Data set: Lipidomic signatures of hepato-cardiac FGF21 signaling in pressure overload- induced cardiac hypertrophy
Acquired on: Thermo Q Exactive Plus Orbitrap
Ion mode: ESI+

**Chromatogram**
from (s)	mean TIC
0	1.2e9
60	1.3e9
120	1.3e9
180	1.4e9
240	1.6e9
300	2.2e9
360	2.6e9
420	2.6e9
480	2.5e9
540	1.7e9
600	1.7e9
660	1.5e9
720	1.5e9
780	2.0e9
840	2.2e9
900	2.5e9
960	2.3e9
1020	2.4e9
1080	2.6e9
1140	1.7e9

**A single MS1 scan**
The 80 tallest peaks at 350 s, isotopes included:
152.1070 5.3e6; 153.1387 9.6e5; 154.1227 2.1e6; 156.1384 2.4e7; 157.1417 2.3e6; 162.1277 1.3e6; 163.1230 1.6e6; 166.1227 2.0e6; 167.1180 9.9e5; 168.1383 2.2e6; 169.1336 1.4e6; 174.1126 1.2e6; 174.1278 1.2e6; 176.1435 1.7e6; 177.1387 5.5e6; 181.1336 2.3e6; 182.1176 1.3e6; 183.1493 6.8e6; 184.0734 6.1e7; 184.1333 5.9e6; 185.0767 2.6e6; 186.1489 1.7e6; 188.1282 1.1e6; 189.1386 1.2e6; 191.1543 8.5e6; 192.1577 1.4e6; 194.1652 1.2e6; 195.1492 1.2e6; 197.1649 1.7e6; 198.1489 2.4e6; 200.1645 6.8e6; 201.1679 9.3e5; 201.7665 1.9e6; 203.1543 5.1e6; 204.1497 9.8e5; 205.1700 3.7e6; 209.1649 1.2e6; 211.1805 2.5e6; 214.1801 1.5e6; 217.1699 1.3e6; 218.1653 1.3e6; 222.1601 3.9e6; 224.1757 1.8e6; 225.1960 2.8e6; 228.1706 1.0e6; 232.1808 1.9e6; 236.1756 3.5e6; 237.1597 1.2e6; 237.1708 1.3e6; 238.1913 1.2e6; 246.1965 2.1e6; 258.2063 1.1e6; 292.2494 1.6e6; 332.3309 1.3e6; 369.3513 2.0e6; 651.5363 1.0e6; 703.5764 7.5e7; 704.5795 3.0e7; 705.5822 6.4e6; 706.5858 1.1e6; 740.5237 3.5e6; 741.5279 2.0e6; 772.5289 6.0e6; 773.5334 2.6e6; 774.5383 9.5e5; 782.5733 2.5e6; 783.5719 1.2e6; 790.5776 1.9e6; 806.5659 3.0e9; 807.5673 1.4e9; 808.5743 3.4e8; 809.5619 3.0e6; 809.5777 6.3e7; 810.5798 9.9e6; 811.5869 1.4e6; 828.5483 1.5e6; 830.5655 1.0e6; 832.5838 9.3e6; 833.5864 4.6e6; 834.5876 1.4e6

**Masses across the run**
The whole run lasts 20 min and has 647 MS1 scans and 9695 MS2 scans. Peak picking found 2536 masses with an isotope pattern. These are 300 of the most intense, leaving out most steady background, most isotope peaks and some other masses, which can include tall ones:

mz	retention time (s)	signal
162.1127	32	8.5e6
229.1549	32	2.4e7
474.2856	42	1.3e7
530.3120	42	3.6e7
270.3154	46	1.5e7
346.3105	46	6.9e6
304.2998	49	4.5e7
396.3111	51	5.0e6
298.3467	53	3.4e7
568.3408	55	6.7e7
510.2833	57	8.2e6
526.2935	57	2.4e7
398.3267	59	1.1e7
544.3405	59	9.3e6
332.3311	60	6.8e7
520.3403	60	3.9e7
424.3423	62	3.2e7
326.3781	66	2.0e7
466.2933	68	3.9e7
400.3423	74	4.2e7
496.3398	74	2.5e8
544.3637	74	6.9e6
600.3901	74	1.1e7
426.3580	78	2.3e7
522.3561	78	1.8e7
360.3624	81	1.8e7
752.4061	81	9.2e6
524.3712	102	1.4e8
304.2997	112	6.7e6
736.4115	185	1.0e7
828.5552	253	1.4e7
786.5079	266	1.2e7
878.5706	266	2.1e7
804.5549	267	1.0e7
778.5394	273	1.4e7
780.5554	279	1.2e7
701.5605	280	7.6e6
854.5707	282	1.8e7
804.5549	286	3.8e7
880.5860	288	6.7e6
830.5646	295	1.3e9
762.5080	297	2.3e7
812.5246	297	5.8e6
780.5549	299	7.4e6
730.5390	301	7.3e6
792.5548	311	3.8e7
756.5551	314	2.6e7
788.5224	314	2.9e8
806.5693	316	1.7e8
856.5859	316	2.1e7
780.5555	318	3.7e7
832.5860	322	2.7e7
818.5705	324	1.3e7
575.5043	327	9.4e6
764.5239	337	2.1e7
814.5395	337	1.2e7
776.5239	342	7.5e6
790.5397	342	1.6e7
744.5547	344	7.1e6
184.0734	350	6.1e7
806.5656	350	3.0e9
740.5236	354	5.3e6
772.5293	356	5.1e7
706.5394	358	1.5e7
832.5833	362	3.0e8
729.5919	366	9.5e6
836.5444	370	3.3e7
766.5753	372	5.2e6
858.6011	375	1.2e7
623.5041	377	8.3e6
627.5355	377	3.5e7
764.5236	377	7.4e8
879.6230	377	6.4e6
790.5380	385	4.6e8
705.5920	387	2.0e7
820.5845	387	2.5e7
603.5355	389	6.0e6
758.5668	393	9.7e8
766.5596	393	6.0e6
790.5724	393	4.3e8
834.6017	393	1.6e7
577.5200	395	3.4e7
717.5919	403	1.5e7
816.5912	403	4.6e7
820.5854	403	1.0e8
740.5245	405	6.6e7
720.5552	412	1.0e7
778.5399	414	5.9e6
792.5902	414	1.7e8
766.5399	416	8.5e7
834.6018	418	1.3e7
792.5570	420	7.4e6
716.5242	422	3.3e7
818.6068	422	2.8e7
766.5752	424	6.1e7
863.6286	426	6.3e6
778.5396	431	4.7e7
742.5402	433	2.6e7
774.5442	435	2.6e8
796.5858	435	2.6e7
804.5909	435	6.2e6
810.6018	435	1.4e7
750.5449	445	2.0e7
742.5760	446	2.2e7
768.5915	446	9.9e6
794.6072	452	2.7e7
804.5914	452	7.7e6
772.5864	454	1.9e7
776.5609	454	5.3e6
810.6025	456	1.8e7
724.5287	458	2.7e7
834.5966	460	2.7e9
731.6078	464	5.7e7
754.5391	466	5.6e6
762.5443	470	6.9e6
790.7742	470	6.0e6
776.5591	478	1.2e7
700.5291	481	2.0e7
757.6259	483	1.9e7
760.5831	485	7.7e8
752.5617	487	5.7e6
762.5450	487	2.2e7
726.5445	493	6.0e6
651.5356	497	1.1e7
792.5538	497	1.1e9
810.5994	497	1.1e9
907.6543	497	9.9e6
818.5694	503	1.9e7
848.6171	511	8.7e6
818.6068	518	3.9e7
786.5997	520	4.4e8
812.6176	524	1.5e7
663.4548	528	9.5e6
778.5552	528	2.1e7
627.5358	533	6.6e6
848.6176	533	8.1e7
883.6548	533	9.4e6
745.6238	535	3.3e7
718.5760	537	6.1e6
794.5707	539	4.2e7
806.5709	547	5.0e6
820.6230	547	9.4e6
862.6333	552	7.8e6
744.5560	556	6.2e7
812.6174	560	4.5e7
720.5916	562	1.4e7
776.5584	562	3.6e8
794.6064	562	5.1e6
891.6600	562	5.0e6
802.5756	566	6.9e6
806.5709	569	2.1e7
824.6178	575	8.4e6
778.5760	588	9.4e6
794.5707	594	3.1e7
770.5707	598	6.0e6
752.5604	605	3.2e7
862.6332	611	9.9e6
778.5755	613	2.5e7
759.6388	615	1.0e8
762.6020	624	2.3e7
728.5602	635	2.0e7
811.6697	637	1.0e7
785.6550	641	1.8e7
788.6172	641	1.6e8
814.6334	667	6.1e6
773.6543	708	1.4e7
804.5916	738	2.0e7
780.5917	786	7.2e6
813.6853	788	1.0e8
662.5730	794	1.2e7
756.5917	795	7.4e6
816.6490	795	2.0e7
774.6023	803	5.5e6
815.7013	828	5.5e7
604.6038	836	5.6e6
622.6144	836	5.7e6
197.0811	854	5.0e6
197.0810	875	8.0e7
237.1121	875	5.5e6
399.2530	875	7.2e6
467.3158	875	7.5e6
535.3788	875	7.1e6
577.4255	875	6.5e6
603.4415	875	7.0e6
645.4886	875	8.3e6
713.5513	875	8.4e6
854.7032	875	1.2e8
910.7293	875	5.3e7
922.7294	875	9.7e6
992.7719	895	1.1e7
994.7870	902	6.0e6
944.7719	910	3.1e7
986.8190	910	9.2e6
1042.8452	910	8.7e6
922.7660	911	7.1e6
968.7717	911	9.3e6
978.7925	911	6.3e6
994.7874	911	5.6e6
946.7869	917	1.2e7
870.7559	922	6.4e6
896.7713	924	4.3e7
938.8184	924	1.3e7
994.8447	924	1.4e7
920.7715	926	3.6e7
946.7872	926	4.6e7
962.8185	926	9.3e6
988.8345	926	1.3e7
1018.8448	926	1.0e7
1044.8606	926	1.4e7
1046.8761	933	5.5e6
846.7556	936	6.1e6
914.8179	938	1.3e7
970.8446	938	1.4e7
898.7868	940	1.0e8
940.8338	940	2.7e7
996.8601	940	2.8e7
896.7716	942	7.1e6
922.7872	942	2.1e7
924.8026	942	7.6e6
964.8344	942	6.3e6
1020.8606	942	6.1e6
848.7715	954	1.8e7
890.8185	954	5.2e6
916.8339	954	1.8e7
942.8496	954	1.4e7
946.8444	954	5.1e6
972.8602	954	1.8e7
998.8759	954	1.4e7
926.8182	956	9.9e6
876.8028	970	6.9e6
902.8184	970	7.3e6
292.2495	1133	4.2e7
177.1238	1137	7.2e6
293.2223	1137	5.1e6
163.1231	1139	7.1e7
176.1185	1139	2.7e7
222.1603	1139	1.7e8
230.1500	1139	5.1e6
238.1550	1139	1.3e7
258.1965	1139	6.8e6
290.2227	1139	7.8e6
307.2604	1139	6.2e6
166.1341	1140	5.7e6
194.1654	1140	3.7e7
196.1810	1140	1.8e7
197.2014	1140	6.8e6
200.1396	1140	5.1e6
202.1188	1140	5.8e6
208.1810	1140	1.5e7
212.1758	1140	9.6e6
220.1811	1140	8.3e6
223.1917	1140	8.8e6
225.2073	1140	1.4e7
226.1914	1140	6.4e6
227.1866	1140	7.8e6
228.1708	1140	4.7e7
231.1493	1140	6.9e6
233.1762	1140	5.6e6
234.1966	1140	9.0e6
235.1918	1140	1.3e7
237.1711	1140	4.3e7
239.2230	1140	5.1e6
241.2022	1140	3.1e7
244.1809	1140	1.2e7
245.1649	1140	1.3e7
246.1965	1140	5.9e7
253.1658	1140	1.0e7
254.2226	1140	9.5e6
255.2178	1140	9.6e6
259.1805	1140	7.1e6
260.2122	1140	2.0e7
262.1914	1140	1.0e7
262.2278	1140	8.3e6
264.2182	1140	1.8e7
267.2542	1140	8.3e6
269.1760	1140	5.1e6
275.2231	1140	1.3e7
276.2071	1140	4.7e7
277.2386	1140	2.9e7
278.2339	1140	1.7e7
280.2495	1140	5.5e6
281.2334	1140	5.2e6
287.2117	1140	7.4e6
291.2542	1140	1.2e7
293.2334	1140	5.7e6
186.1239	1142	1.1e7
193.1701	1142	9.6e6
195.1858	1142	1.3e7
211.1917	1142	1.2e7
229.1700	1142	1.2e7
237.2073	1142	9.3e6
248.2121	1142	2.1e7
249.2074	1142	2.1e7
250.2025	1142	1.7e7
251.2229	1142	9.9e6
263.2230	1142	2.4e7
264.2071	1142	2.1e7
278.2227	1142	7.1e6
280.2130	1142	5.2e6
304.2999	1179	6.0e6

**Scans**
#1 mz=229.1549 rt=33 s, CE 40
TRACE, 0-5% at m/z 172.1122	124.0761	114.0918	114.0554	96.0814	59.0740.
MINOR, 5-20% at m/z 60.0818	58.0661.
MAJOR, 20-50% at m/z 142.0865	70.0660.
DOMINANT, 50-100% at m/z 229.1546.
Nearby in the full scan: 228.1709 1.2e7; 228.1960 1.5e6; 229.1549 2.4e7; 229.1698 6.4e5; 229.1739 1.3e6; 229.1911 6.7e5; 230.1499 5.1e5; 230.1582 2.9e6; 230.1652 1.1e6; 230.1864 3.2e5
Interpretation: Tentatively Tmap, CC(C(=O)N1CCCC1C(=O)[O-])[N+](C)(C)C (C11H21N2O3, [M]+). Likely class: Carboxylic acids and derivatives.
Peaks:
58.0661 C3H8N+
60.0818 C3H10N+
70.0660 C4H8N+
114.0554 C5H8NO2+
114.0918 C6H12NO+
124.0761 C7H10NO+
142.0865 C7H12NO2+ loss of C4H9NO
229.1546 C11H21N2O3+ precursor
Chance of each structure for C11H20N2O3 [M]+:
Tmap, CC(C(=O)N1CCCC1C(=O)[O-])[N+](C)(C)C: 0.70
none of these: 0.30

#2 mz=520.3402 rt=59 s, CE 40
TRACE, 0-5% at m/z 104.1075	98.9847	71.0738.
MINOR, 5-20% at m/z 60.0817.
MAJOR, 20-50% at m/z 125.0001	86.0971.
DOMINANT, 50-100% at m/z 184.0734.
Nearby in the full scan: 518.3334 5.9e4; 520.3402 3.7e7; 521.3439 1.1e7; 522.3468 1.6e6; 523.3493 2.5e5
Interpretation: Level 3: LPC 18:2 | C26H50NO7P | [M+H]+.
Peaks:
60.0817 C3H10N+
86.0971 C5H12N+
125.0001 C2H6O4P+
184.0734 C5H15NO4P+

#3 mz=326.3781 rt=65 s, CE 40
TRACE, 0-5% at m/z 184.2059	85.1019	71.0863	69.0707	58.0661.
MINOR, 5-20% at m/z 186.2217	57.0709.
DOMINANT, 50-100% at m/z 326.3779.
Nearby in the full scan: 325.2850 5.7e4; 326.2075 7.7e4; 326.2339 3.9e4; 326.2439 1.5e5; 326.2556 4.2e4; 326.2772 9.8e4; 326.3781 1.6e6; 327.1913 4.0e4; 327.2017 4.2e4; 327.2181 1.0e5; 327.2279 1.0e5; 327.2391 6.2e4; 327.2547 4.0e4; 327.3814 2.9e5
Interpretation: [M]+ of C22H48N: Didecyl-dimethylammonium, CCCCCCCCCC[N+](C)(C)CCCCCCCCCC, or an isomer much like it. Likely class: Organonitrogen compounds.
Peaks:
57.0709 C4H9+
58.0661 C3H8N+
71.0863 C5H11+
85.1019 C6H13+
186.2217 C12H28N+
326.3779 C22H48N+ precursor

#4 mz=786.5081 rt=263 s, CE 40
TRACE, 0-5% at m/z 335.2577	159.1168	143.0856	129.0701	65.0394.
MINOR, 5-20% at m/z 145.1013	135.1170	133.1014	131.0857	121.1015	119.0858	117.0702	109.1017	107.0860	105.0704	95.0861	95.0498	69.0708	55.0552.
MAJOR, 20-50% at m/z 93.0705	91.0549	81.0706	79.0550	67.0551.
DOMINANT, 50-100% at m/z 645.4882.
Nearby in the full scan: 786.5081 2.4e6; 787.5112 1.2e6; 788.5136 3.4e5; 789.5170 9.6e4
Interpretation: Fragments are those of a phosphatidylethanolamine. Mass fits PE 40:9, C45H72NO8P, as [M+H]+.
Peaks:
55.0552 C4H7+
67.0551 C5H7+
69.0708 C5H9+
79.0550 C6H7+
81.0706 C6H9+
91.0549 C7H7+
93.0705 C7H9+
95.0498 C6H7O+
95.0861 C7H11+
105.0704 C8H9+
107.0860 C8H11+
109.1017 C8H13+
117.0702 C9H9+
119.0858 C9H11+
121.1015 C9H13+
129.0701 C10H9+
131.0857 C10H11+
133.1014 C10H13+
135.1170 C10H15+
145.1013 C11H13+

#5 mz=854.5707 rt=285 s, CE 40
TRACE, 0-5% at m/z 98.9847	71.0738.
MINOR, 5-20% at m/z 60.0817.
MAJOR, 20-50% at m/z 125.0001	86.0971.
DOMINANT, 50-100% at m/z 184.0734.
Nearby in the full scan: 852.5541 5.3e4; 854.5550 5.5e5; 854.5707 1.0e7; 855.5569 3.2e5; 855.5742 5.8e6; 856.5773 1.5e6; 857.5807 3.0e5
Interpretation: [M+H]+ of PC 42:10, C50H80NO8P (rule-based lipid annotation).
Peaks:
60.0817 C3H10N+
86.0971 C5H12N+
98.9847 H4O4P+
125.0001 C2H6O4P+
184.0734 C5H15NO4P+

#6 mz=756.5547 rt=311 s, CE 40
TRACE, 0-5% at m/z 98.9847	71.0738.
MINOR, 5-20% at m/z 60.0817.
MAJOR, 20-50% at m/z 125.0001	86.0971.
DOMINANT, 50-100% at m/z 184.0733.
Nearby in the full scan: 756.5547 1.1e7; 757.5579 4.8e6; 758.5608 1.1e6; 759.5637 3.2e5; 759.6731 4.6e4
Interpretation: Lipid: PC 34:3 (C42H78NO8P, [M+H]+).
Peaks:
60.0817 C3H10N+
86.0971 C5H12N+
125.0001 C2H6O4P+
184.0733 C5H15NO4P+

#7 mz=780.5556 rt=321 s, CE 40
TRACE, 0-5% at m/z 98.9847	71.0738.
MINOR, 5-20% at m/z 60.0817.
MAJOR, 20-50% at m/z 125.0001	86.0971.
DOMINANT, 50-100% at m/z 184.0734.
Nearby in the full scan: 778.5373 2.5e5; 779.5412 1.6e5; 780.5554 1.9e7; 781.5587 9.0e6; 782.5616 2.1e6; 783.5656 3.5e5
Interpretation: Fragments are those of a phosphatidylcholine. Mass fits PC 36:5, C44H78NO8P, as [M+H]+.
Peaks:
60.0817 C3H10N+
86.0971 C5H12N+
125.0001 C2H6O4P+
184.0734 C5H15NO4P+

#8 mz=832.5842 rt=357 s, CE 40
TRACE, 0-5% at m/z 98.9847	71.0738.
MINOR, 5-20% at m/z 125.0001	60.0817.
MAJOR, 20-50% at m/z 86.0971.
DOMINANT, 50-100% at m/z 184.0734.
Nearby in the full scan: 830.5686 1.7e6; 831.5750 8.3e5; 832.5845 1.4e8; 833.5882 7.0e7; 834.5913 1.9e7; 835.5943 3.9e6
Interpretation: Fragments are those of a phosphatidylcholine. Mass fits PC 40:7, C48H82NO8P, as [M+H]+. Sum composition; the individual chains are not resolved.
Peaks:
60.0817 C3H10N+
86.0971 C5H12N+
125.0001 C2H6O4P+
184.0734 C5H15NO4P+

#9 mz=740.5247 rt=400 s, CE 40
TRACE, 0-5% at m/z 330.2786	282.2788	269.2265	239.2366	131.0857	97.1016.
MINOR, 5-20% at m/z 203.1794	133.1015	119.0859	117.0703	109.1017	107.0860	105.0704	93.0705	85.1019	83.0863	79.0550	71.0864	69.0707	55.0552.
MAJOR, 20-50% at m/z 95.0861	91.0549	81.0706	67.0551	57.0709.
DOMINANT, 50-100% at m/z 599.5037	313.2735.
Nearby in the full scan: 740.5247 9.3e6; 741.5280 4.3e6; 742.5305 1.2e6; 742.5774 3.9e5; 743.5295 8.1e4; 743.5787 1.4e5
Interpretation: Level 3: PE 36:4 | C41H74NO8P | [M+H]+.
Peaks:
55.0552 C4H7+
57.0709 C4H9+
67.0551 C5H7+
69.0707 C5H9+
71.0864 C5H11+
79.0550 C6H7+
81.0706 C6H9+
83.0863 C6H11+
85.1019 C6H13+
91.0549 C7H7+
93.0705 C7H9+
95.0861 C7H11+
105.0704 C8H9+
107.0860 C8H11+
109.1017 C8H13+
117.0703 C9H9+
119.0859 C9H11+
131.0857 C10H11+
133.1015 C10H13+

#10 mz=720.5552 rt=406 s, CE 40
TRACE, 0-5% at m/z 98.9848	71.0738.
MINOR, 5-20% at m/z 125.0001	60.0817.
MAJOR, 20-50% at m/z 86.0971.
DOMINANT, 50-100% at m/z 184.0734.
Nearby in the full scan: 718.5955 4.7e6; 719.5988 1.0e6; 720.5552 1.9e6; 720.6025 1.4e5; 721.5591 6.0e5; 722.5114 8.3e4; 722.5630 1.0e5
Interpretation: Level 3: PC 31:0 | C39H78NO8P | [M+H]+. Only the total of carbons and double bonds is known.
Peaks:
60.0817 C3H10N+
86.0971 C5H12N+
125.0001 C2H6O4P+
184.0734 C5H15NO4P+

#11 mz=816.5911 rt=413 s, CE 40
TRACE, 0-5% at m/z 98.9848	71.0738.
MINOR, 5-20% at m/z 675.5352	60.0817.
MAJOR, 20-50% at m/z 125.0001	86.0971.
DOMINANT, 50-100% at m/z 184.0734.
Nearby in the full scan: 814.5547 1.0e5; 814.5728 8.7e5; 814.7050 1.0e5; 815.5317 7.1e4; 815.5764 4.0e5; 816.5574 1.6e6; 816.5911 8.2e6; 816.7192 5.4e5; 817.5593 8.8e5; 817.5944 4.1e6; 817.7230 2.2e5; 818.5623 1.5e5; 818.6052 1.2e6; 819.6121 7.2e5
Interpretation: Lipid: PC O-40:8 (C48H82NO7P, [M+H]+).
Peaks:
60.0817 C3H10N+
86.0971 C5H12N+
98.9848 H4O4P+
125.0001 C2H6O4P+
184.0734 C5H15NO4P+
675.5352 C38H76O7P+

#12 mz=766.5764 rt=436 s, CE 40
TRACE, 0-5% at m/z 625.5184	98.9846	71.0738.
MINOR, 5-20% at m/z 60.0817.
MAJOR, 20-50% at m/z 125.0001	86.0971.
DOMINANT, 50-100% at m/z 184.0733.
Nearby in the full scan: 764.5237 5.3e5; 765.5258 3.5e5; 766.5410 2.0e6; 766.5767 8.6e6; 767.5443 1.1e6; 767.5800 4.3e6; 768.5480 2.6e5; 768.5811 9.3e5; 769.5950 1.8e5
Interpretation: Level 3: PC O-36:5 | C44H80NO7P | [M+H]+. Only the total of carbons and double bonds is known.
Peaks:
60.0817 C3H10N+
86.0971 C5H12N+
98.9846 H4O4P+
125.0001 C2H6O4P+
184.0733 C5H15NO4P+

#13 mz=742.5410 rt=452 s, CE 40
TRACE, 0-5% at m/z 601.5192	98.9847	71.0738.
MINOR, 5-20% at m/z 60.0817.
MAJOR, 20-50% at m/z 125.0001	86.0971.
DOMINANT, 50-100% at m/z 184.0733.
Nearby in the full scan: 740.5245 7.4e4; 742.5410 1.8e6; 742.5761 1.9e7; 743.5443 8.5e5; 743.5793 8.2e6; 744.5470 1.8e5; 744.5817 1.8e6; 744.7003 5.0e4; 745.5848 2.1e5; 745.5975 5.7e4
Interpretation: [M+H]+ of PE 36:3, C41H76NO8P.
Peaks:
60.0817 C3H10N+
86.0971 C5H12N+
98.9847 H4O4P+
125.0001 C2H6O4P+
184.0733 C5H15NO4P+

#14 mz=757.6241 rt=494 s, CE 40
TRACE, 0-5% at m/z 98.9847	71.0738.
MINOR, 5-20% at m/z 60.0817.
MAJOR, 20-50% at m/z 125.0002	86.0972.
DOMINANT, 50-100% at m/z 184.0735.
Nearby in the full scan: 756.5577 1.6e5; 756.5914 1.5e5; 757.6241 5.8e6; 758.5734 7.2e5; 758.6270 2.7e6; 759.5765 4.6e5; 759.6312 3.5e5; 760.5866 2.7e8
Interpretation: SM 38:2;O2, C43H85N2O6P, [M+H]+; sphingomyelin by its class-specific fragments. Sum composition; the individual chains are not resolved.
Peaks:
60.0817 C3H10N+
86.0972 C5H12N+
125.0002 C2H6O4P+
184.0735 C5H15NO4P+

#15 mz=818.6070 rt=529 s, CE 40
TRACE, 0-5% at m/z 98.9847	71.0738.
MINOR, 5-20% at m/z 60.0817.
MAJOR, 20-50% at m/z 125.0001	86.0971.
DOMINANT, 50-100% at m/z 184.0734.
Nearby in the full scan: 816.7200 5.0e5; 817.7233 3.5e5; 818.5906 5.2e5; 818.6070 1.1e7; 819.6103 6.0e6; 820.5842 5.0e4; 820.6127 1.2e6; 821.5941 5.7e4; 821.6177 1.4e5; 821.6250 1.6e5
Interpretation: Lipid: PC O-40:7 (C48H84NO7P, [M+H]+). Sum composition; the individual chains are not resolved.
Peaks:
60.0817 C3H10N+
86.0971 C5H12N+
125.0001 C2H6O4P+
184.0734 C5H15NO4P+

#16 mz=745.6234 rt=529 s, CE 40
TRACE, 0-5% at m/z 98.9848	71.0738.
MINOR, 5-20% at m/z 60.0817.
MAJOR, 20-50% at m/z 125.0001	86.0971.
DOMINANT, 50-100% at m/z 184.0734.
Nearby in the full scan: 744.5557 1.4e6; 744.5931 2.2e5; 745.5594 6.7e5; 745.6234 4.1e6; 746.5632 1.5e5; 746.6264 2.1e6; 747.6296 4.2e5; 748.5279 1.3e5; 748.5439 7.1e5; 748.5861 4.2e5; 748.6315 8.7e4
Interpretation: sphingomyelin; SM 37:1;O2; C42H85N2O6P; [M+H]+. Sum composition; the individual chains are not resolved.
Peaks:
60.0817 C3H10N+
86.0971 C5H12N+
125.0001 C2H6O4P+
184.0734 C5H15NO4P+

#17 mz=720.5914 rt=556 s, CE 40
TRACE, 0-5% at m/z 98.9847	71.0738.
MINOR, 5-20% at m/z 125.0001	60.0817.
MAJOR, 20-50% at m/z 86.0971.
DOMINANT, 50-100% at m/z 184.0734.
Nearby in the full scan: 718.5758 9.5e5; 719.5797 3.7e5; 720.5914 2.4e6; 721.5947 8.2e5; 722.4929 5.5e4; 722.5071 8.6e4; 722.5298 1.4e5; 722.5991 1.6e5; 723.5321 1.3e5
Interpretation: ether phosphatidylcholine; PC O-32:0; C40H82NO7P; [M+H]+. Only the total of carbons and double bonds is known.
Peaks:
60.0817 C3H10N+
86.0971 C5H12N+
125.0001 C2H6O4P+
184.0734 C5H15NO4P+

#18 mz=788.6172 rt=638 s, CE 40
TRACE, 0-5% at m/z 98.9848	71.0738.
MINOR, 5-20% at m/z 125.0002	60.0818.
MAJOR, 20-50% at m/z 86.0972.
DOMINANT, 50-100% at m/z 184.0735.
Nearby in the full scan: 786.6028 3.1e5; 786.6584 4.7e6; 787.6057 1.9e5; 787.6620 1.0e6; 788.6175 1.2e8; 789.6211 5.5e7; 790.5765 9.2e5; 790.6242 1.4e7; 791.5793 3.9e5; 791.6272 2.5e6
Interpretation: Level 3: PC 36:1 | C44H86NO8P | [M+H]+.
Peaks:
60.0818 C3H10N+
86.0972 C5H12N+
125.0002 C2H6O4P+
184.0735 C5H15NO4P+

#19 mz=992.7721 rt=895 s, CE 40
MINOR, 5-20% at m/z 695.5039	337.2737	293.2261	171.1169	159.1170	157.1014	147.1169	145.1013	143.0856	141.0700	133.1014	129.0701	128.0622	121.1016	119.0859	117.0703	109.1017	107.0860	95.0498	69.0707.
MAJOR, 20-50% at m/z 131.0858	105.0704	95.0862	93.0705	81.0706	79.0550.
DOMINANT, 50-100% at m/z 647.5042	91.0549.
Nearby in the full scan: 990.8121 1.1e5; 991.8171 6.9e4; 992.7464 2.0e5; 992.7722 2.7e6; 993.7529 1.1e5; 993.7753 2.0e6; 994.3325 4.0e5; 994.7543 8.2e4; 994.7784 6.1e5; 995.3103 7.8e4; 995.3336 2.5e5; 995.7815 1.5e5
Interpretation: Level 3: TG 62:14 | C65H98O6 | [M+NH4]+.
Peaks:
69.0707 C5H9+
79.0550 C6H7+
81.0706 C6H9+
91.0549 C7H7+
93.0705 C7H9+
95.0498 C6H7O+
95.0862 C7H11+
105.0704 C8H9+
107.0860 C8H11+
109.1017 C8H13+
117.0703 C9H9+
119.0859 C9H11+
121.1016 C9H13+
129.0701 C10H9+
131.0858 C10H11+
133.1014 C10H13+
141.0700 C11H9+
143.0856 C11H11+
145.1013 C11H13+
147.1169 C11H15+
157.1014 C12H13+
159.1170 C12H15+
171.1169 C13H15+
647.5042 C43H67O4+

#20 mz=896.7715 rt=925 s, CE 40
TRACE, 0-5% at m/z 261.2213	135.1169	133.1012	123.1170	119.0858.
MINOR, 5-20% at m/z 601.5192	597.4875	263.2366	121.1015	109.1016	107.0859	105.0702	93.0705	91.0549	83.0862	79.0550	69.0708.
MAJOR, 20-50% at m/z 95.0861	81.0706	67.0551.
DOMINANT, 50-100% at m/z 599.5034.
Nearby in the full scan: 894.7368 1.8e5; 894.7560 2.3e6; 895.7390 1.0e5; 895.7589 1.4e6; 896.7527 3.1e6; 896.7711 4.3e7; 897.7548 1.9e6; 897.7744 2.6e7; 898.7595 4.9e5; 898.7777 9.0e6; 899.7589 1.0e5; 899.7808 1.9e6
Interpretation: Lipid: TG 54:6 (C57H98O6, [M+NH4]+).
Peaks:
67.0551 C5H7+
69.0708 C5H9+
79.0550 C6H7+
81.0706 C6H9+
83.0862 C6H11+
91.0549 C7H7+
93.0705 C7H9+
95.0861 C7H11+
105.0702 C8H9+
107.0859 C8H11+
109.1016 C8H13+
121.1015 C9H13+

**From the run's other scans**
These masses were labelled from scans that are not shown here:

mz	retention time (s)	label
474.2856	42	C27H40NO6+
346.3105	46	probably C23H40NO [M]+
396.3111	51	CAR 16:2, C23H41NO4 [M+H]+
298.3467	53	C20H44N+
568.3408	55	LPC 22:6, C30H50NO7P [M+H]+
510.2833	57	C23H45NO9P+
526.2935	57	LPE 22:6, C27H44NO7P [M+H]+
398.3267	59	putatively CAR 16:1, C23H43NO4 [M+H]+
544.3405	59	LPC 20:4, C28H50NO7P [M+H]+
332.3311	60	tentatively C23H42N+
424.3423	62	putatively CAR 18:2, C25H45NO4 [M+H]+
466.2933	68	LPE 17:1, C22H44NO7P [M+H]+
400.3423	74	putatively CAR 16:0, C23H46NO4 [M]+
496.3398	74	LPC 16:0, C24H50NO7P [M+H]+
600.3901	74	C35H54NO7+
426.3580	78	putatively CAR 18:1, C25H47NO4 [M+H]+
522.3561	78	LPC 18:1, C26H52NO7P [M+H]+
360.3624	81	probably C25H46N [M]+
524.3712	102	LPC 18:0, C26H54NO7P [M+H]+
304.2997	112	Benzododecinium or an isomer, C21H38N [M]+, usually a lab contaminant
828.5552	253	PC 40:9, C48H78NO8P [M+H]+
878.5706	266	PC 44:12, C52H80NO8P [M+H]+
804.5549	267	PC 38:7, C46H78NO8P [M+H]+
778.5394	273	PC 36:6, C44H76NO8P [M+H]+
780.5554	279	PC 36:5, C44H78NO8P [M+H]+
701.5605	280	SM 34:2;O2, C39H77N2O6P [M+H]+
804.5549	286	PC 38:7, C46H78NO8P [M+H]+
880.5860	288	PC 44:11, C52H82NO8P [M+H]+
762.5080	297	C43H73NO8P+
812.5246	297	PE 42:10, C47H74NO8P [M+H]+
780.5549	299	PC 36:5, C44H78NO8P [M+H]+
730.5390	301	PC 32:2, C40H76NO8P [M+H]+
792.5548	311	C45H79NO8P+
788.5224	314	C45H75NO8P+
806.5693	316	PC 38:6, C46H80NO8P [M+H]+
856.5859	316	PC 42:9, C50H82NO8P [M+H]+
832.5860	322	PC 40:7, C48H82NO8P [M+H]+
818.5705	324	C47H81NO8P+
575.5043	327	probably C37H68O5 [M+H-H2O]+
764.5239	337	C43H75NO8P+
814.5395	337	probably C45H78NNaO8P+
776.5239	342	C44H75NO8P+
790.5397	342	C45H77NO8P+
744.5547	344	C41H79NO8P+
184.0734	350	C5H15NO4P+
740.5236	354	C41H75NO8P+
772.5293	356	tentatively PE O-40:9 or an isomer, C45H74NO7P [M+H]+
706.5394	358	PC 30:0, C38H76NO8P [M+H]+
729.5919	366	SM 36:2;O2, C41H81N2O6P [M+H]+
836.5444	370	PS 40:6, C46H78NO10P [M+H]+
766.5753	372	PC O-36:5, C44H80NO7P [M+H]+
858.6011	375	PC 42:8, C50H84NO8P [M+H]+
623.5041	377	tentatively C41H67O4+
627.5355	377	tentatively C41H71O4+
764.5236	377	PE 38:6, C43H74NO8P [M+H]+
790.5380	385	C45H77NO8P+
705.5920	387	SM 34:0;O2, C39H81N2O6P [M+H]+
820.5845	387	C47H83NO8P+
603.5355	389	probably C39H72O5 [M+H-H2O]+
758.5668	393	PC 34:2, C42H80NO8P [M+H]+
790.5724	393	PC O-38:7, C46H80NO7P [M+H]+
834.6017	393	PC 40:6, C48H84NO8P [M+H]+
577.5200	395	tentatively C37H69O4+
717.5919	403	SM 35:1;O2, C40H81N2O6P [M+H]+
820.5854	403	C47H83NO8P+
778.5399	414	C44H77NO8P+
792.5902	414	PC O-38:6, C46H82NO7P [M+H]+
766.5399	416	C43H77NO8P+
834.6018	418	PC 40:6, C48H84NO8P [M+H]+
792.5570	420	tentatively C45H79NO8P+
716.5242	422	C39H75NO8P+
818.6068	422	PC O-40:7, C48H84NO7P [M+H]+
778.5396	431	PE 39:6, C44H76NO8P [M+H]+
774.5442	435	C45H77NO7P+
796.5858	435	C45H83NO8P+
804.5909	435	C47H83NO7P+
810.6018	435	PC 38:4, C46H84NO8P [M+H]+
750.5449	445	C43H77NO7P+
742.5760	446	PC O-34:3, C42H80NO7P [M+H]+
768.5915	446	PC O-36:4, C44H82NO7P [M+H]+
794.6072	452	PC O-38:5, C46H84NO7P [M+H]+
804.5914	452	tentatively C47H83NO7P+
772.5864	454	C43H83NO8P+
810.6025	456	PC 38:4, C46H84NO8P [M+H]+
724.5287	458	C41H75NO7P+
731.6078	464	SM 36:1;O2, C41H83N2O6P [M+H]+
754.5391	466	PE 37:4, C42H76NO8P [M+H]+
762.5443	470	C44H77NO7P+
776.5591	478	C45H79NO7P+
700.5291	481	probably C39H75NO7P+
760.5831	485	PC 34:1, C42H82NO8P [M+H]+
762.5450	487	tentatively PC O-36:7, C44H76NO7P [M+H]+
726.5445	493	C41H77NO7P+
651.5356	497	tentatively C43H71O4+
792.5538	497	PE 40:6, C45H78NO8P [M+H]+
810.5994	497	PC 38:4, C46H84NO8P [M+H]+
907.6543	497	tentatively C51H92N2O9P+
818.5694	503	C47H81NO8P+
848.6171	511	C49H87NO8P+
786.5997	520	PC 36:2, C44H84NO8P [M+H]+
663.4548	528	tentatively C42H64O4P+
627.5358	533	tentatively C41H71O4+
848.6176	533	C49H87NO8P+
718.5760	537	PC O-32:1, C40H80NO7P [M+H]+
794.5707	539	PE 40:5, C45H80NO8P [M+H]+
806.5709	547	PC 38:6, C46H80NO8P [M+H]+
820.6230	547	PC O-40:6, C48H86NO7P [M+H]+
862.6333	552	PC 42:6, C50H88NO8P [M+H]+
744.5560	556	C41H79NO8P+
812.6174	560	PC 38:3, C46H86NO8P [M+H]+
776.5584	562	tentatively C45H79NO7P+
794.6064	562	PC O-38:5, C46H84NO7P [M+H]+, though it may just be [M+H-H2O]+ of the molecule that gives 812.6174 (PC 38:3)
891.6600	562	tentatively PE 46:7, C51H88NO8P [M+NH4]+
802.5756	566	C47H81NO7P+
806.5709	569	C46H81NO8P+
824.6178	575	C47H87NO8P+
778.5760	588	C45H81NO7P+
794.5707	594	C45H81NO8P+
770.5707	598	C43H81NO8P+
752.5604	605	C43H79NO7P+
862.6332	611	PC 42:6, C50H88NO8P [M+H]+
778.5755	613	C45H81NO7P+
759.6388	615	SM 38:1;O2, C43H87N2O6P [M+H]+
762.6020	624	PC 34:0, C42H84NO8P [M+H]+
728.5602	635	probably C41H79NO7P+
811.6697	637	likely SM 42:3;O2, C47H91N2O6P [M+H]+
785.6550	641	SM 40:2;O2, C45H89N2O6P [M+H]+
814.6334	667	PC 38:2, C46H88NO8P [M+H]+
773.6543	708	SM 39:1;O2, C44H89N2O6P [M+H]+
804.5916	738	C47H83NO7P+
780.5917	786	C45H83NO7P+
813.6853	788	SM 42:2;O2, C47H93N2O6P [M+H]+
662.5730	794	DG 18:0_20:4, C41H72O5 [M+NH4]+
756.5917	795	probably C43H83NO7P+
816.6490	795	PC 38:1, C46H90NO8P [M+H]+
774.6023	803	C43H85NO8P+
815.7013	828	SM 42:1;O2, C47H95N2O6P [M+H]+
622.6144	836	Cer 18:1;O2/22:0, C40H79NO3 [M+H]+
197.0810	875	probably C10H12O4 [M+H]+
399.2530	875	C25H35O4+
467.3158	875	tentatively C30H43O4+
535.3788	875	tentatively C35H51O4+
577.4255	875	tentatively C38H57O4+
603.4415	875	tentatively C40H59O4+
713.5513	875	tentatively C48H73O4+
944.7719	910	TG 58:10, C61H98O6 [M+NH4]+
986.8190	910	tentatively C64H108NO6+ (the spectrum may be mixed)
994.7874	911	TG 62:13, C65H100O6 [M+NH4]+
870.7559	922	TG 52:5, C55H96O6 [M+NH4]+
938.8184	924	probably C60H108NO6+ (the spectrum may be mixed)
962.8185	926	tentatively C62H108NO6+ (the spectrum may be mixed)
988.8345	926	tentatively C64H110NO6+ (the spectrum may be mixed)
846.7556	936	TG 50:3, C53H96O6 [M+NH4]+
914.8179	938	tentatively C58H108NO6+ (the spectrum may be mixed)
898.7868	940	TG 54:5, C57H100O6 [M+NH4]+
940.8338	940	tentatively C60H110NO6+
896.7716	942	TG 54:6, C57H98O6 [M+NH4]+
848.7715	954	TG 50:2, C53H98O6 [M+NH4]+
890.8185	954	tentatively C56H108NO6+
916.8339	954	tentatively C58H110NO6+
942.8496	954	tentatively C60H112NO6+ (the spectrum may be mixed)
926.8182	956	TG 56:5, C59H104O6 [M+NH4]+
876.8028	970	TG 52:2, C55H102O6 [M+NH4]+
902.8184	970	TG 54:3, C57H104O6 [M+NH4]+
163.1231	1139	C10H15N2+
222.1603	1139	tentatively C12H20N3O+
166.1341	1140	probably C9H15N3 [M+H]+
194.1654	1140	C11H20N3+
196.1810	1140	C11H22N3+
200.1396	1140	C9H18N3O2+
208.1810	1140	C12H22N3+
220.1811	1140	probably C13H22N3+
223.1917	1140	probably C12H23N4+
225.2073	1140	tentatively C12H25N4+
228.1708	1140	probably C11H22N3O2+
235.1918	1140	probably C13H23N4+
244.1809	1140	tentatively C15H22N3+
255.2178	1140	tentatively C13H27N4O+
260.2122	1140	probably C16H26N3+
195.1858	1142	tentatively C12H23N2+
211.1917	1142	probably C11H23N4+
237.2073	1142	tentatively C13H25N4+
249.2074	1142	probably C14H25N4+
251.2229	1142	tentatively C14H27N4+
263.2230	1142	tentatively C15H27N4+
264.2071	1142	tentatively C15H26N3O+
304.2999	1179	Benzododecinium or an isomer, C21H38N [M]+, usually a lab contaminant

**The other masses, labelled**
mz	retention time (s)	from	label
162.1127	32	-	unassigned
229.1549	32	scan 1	tentatively Tmap, C11H21N2O3 [M]+
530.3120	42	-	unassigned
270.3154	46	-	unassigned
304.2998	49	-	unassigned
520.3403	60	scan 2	LPC 18:2, C26H50NO7P [M+H]+
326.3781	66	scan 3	Didecyl-dimethylammonium or an isomer, C22H48N [M]+, usually a lab contaminant
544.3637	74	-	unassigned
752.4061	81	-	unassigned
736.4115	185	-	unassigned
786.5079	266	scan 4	PE 40:9, C45H72NO8P [M+H]+
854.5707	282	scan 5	PC 42:10, C50H80NO8P [M+H]+
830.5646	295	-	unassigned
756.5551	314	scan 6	PC 34:3, C42H78NO8P [M+H]+
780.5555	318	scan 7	PC 36:5, C44H78NO8P [M+H]+
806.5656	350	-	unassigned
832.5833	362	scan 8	PC 40:7, C48H82NO8P [M+H]+
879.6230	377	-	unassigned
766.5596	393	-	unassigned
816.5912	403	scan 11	PC O-40:8, C48H82NO7P [M+H]+
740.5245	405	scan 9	PE 36:4, C41H74NO8P [M+H]+
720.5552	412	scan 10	PC 31:0, C39H78NO8P [M+H]+
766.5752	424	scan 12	PC O-36:5, C44H80NO7P [M+H]+
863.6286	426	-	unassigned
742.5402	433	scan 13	PE 36:3, C41H76NO8P [M+H]+
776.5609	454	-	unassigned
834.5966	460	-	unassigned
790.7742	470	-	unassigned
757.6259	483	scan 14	SM 38:2;O2, C43H85N2O6P [M+H]+
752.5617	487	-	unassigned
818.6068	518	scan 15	PC O-40:7, C48H84NO7P [M+H]+
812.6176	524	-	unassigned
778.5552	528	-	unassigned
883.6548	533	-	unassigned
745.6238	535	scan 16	SM 37:1;O2, C42H85N2O6P [M+H]+
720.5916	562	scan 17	PC O-32:0, C40H82NO7P [M+H]+
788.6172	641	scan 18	PC 36:1, C44H86NO8P [M+H]+
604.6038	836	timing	probably [M+H-H2O]+ of the molecule that gives 622.6144 (Cer 18:1;O2/22:0)
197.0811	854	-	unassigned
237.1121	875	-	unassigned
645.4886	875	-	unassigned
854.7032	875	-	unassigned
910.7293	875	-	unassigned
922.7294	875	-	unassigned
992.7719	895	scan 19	TG 62:14, C65H98O6 [M+NH4]+
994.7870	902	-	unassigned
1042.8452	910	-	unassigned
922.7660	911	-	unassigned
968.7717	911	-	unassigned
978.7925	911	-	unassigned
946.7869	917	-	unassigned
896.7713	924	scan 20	TG 54:6, C57H98O6 [M+NH4]+
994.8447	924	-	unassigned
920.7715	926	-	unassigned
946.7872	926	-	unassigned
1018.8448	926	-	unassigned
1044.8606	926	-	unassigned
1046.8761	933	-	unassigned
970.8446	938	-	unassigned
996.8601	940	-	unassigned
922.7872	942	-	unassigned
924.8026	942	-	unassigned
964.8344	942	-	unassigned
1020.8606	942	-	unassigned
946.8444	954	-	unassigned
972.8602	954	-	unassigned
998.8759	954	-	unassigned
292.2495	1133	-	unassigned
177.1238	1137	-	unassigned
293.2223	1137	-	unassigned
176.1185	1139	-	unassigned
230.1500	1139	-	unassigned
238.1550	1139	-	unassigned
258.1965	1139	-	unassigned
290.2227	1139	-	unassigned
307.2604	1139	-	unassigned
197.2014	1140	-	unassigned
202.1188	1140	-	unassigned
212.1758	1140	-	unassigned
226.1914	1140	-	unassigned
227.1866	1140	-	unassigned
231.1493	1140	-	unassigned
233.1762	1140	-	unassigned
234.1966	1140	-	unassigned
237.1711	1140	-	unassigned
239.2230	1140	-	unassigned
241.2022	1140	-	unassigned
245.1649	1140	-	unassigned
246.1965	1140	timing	probably [M+H-H2O]+ of the molecule that gives 264.2071 (tentatively C15H25N3O)
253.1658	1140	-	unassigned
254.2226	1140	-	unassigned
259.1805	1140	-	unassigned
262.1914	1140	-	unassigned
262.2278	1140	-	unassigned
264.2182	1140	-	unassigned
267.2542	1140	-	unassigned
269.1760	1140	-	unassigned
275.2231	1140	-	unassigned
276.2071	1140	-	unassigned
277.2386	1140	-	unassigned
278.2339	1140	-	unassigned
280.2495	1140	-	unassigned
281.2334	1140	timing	probably [M+NH4]+ of the molecule that gives 264.2071 (tentatively C15H25N3O)
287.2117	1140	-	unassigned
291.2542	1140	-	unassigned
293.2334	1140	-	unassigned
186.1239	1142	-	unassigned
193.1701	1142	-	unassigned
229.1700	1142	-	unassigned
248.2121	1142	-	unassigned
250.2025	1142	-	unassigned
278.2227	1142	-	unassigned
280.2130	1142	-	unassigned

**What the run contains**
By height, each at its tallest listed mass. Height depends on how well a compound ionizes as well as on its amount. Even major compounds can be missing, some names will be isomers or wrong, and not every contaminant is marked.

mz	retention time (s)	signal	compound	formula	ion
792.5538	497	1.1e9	PE 40:6	C45H78NO8P	[M+H]+
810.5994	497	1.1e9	PC 38:4	C46H84NO8P	[M+H]+
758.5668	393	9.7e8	PC 34:2	C42H80NO8P	[M+H]+
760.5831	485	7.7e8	PC 34:1	C42H82NO8P	[M+H]+
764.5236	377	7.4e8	PE 38:6	C43H74NO8P	[M+H]+
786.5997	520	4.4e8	PC 36:2	C44H84NO8P	[M+H]+
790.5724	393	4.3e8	PC O-38:7	C46H80NO7P	[M+H]+
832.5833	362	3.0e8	PC 40:7	C48H82NO8P	[M+H]+
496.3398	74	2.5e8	LPC 16:0	C24H50NO7P	[M+H]+
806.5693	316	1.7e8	PC 38:6	C46H80NO8P	[M+H]+
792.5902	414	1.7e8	PC O-38:6	C46H82NO7P	[M+H]+
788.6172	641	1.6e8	PC 36:1	C44H86NO8P	[M+H]+
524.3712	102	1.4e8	LPC 18:0	C26H54NO7P	[M+H]+
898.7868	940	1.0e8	TG 54:5	C57H100O6	[M+NH4]+
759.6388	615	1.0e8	SM 38:1;O2	C43H87N2O6P	[M+H]+
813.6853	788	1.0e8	SM 42:2;O2	C47H93N2O6P	[M+H]+
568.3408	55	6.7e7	LPC 22:6	C30H50NO7P	[M+H]+
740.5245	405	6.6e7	PE 36:4	C41H74NO8P	[M+H]+
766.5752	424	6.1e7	PC O-36:5	C44H80NO7P	[M+H]+
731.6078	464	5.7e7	SM 36:1;O2	C41H83N2O6P	[M+H]+
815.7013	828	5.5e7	SM 42:1;O2	C47H95N2O6P	[M+H]+
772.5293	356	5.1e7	tentatively PE O-40:9 or an isomer	C45H74NO7P	[M+H]+
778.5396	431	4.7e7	PE 39:6	C44H76NO8P	[M+H]+
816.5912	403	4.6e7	PC O-40:8	C48H82NO7P	[M+H]+
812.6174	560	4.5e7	PC 38:3	C46H86NO8P	[M+H]+
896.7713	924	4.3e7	TG 54:6	C57H98O6	[M+NH4]+
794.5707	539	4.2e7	PE 40:5	C45H80NO8P	[M+H]+
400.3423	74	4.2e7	putatively CAR 16:0	C23H46NO4	[M]+
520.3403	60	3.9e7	LPC 18:2	C26H50NO7P	[M+H]+
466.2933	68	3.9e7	LPE 17:1	C22H44NO7P	[M+H]+
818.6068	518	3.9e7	PC O-40:7	C48H84NO7P	[M+H]+
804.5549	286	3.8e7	PC 38:7	C46H78NO8P	[M+H]+
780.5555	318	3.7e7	PC 36:5	C44H78NO8P	[M+H]+
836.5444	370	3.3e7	PS 40:6	C46H78NO10P	[M+H]+
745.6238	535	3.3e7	SM 37:1;O2	C42H85N2O6P	[M+H]+
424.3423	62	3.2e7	putatively CAR 18:2	C25H45NO4	[M+H]+
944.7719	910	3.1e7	TG 58:10	C61H98O6	[M+NH4]+
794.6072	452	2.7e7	PC O-38:5	C46H84NO7P	[M+H]+
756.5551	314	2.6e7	PC 34:3	C42H78NO8P	[M+H]+
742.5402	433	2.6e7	PE 36:3	C41H76NO8P	[M+H]+
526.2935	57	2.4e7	LPE 22:6	C27H44NO7P	[M+H]+
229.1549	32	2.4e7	tentatively Tmap	C11H21N2O3	[M]+
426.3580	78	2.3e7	putatively CAR 18:1	C25H47NO4	[M+H]+
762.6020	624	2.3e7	PC 34:0	C42H84NO8P	[M+H]+
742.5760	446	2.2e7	PC O-34:3	C42H80NO7P	[M+H]+
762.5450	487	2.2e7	tentatively PC O-36:7	C44H76NO7P	[M+H]+
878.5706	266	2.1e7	PC 44:12	C52H80NO8P	[M+H]+
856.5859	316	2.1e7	PC 42:9	C50H82NO8P	[M+H]+
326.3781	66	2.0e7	Didecyl-dimethylammonium or an isomer, usually a lab contaminant	C22H48N	[M]+
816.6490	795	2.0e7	PC 38:1	C46H90NO8P	[M+H]+
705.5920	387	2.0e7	SM 34:0;O2	C39H81N2O6P	[M+H]+
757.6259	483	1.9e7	SM 38:2;O2	C43H85N2O6P	[M+H]+
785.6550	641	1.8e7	SM 40:2;O2	C45H89N2O6P	[M+H]+
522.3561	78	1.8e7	LPC 18:1	C26H52NO7P	[M+H]+
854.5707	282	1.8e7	PC 42:10	C50H80NO8P	[M+H]+
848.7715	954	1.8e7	TG 50:2	C53H98O6	[M+NH4]+
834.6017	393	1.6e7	PC 40:6	C48H84NO8P	[M+H]+
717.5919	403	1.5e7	SM 35:1;O2	C40H81N2O6P	[M+H]+
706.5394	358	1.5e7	PC 30:0	C38H76NO8P	[M+H]+
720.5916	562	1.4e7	PC O-32:0	C40H82NO7P	[M+H]+
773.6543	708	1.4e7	SM 39:1;O2	C44H89N2O6P	[M+H]+
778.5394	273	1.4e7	PC 36:6	C44H76NO8P	[M+H]+
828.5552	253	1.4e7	PC 40:9	C48H78NO8P	[M+H]+
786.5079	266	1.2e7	PE 40:9	C45H72NO8P	[M+H]+
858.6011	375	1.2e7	PC 42:8	C50H84NO8P	[M+H]+
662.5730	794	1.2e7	DG 18:0_20:4	C41H72O5	[M+NH4]+
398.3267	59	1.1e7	putatively CAR 16:1	C23H43NO4	[M+H]+
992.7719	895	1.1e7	TG 62:14	C65H98O6	[M+NH4]+
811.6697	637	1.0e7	likely SM 42:3;O2	C47H91N2O6P	[M+H]+
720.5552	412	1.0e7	PC 31:0	C39H78NO8P	[M+H]+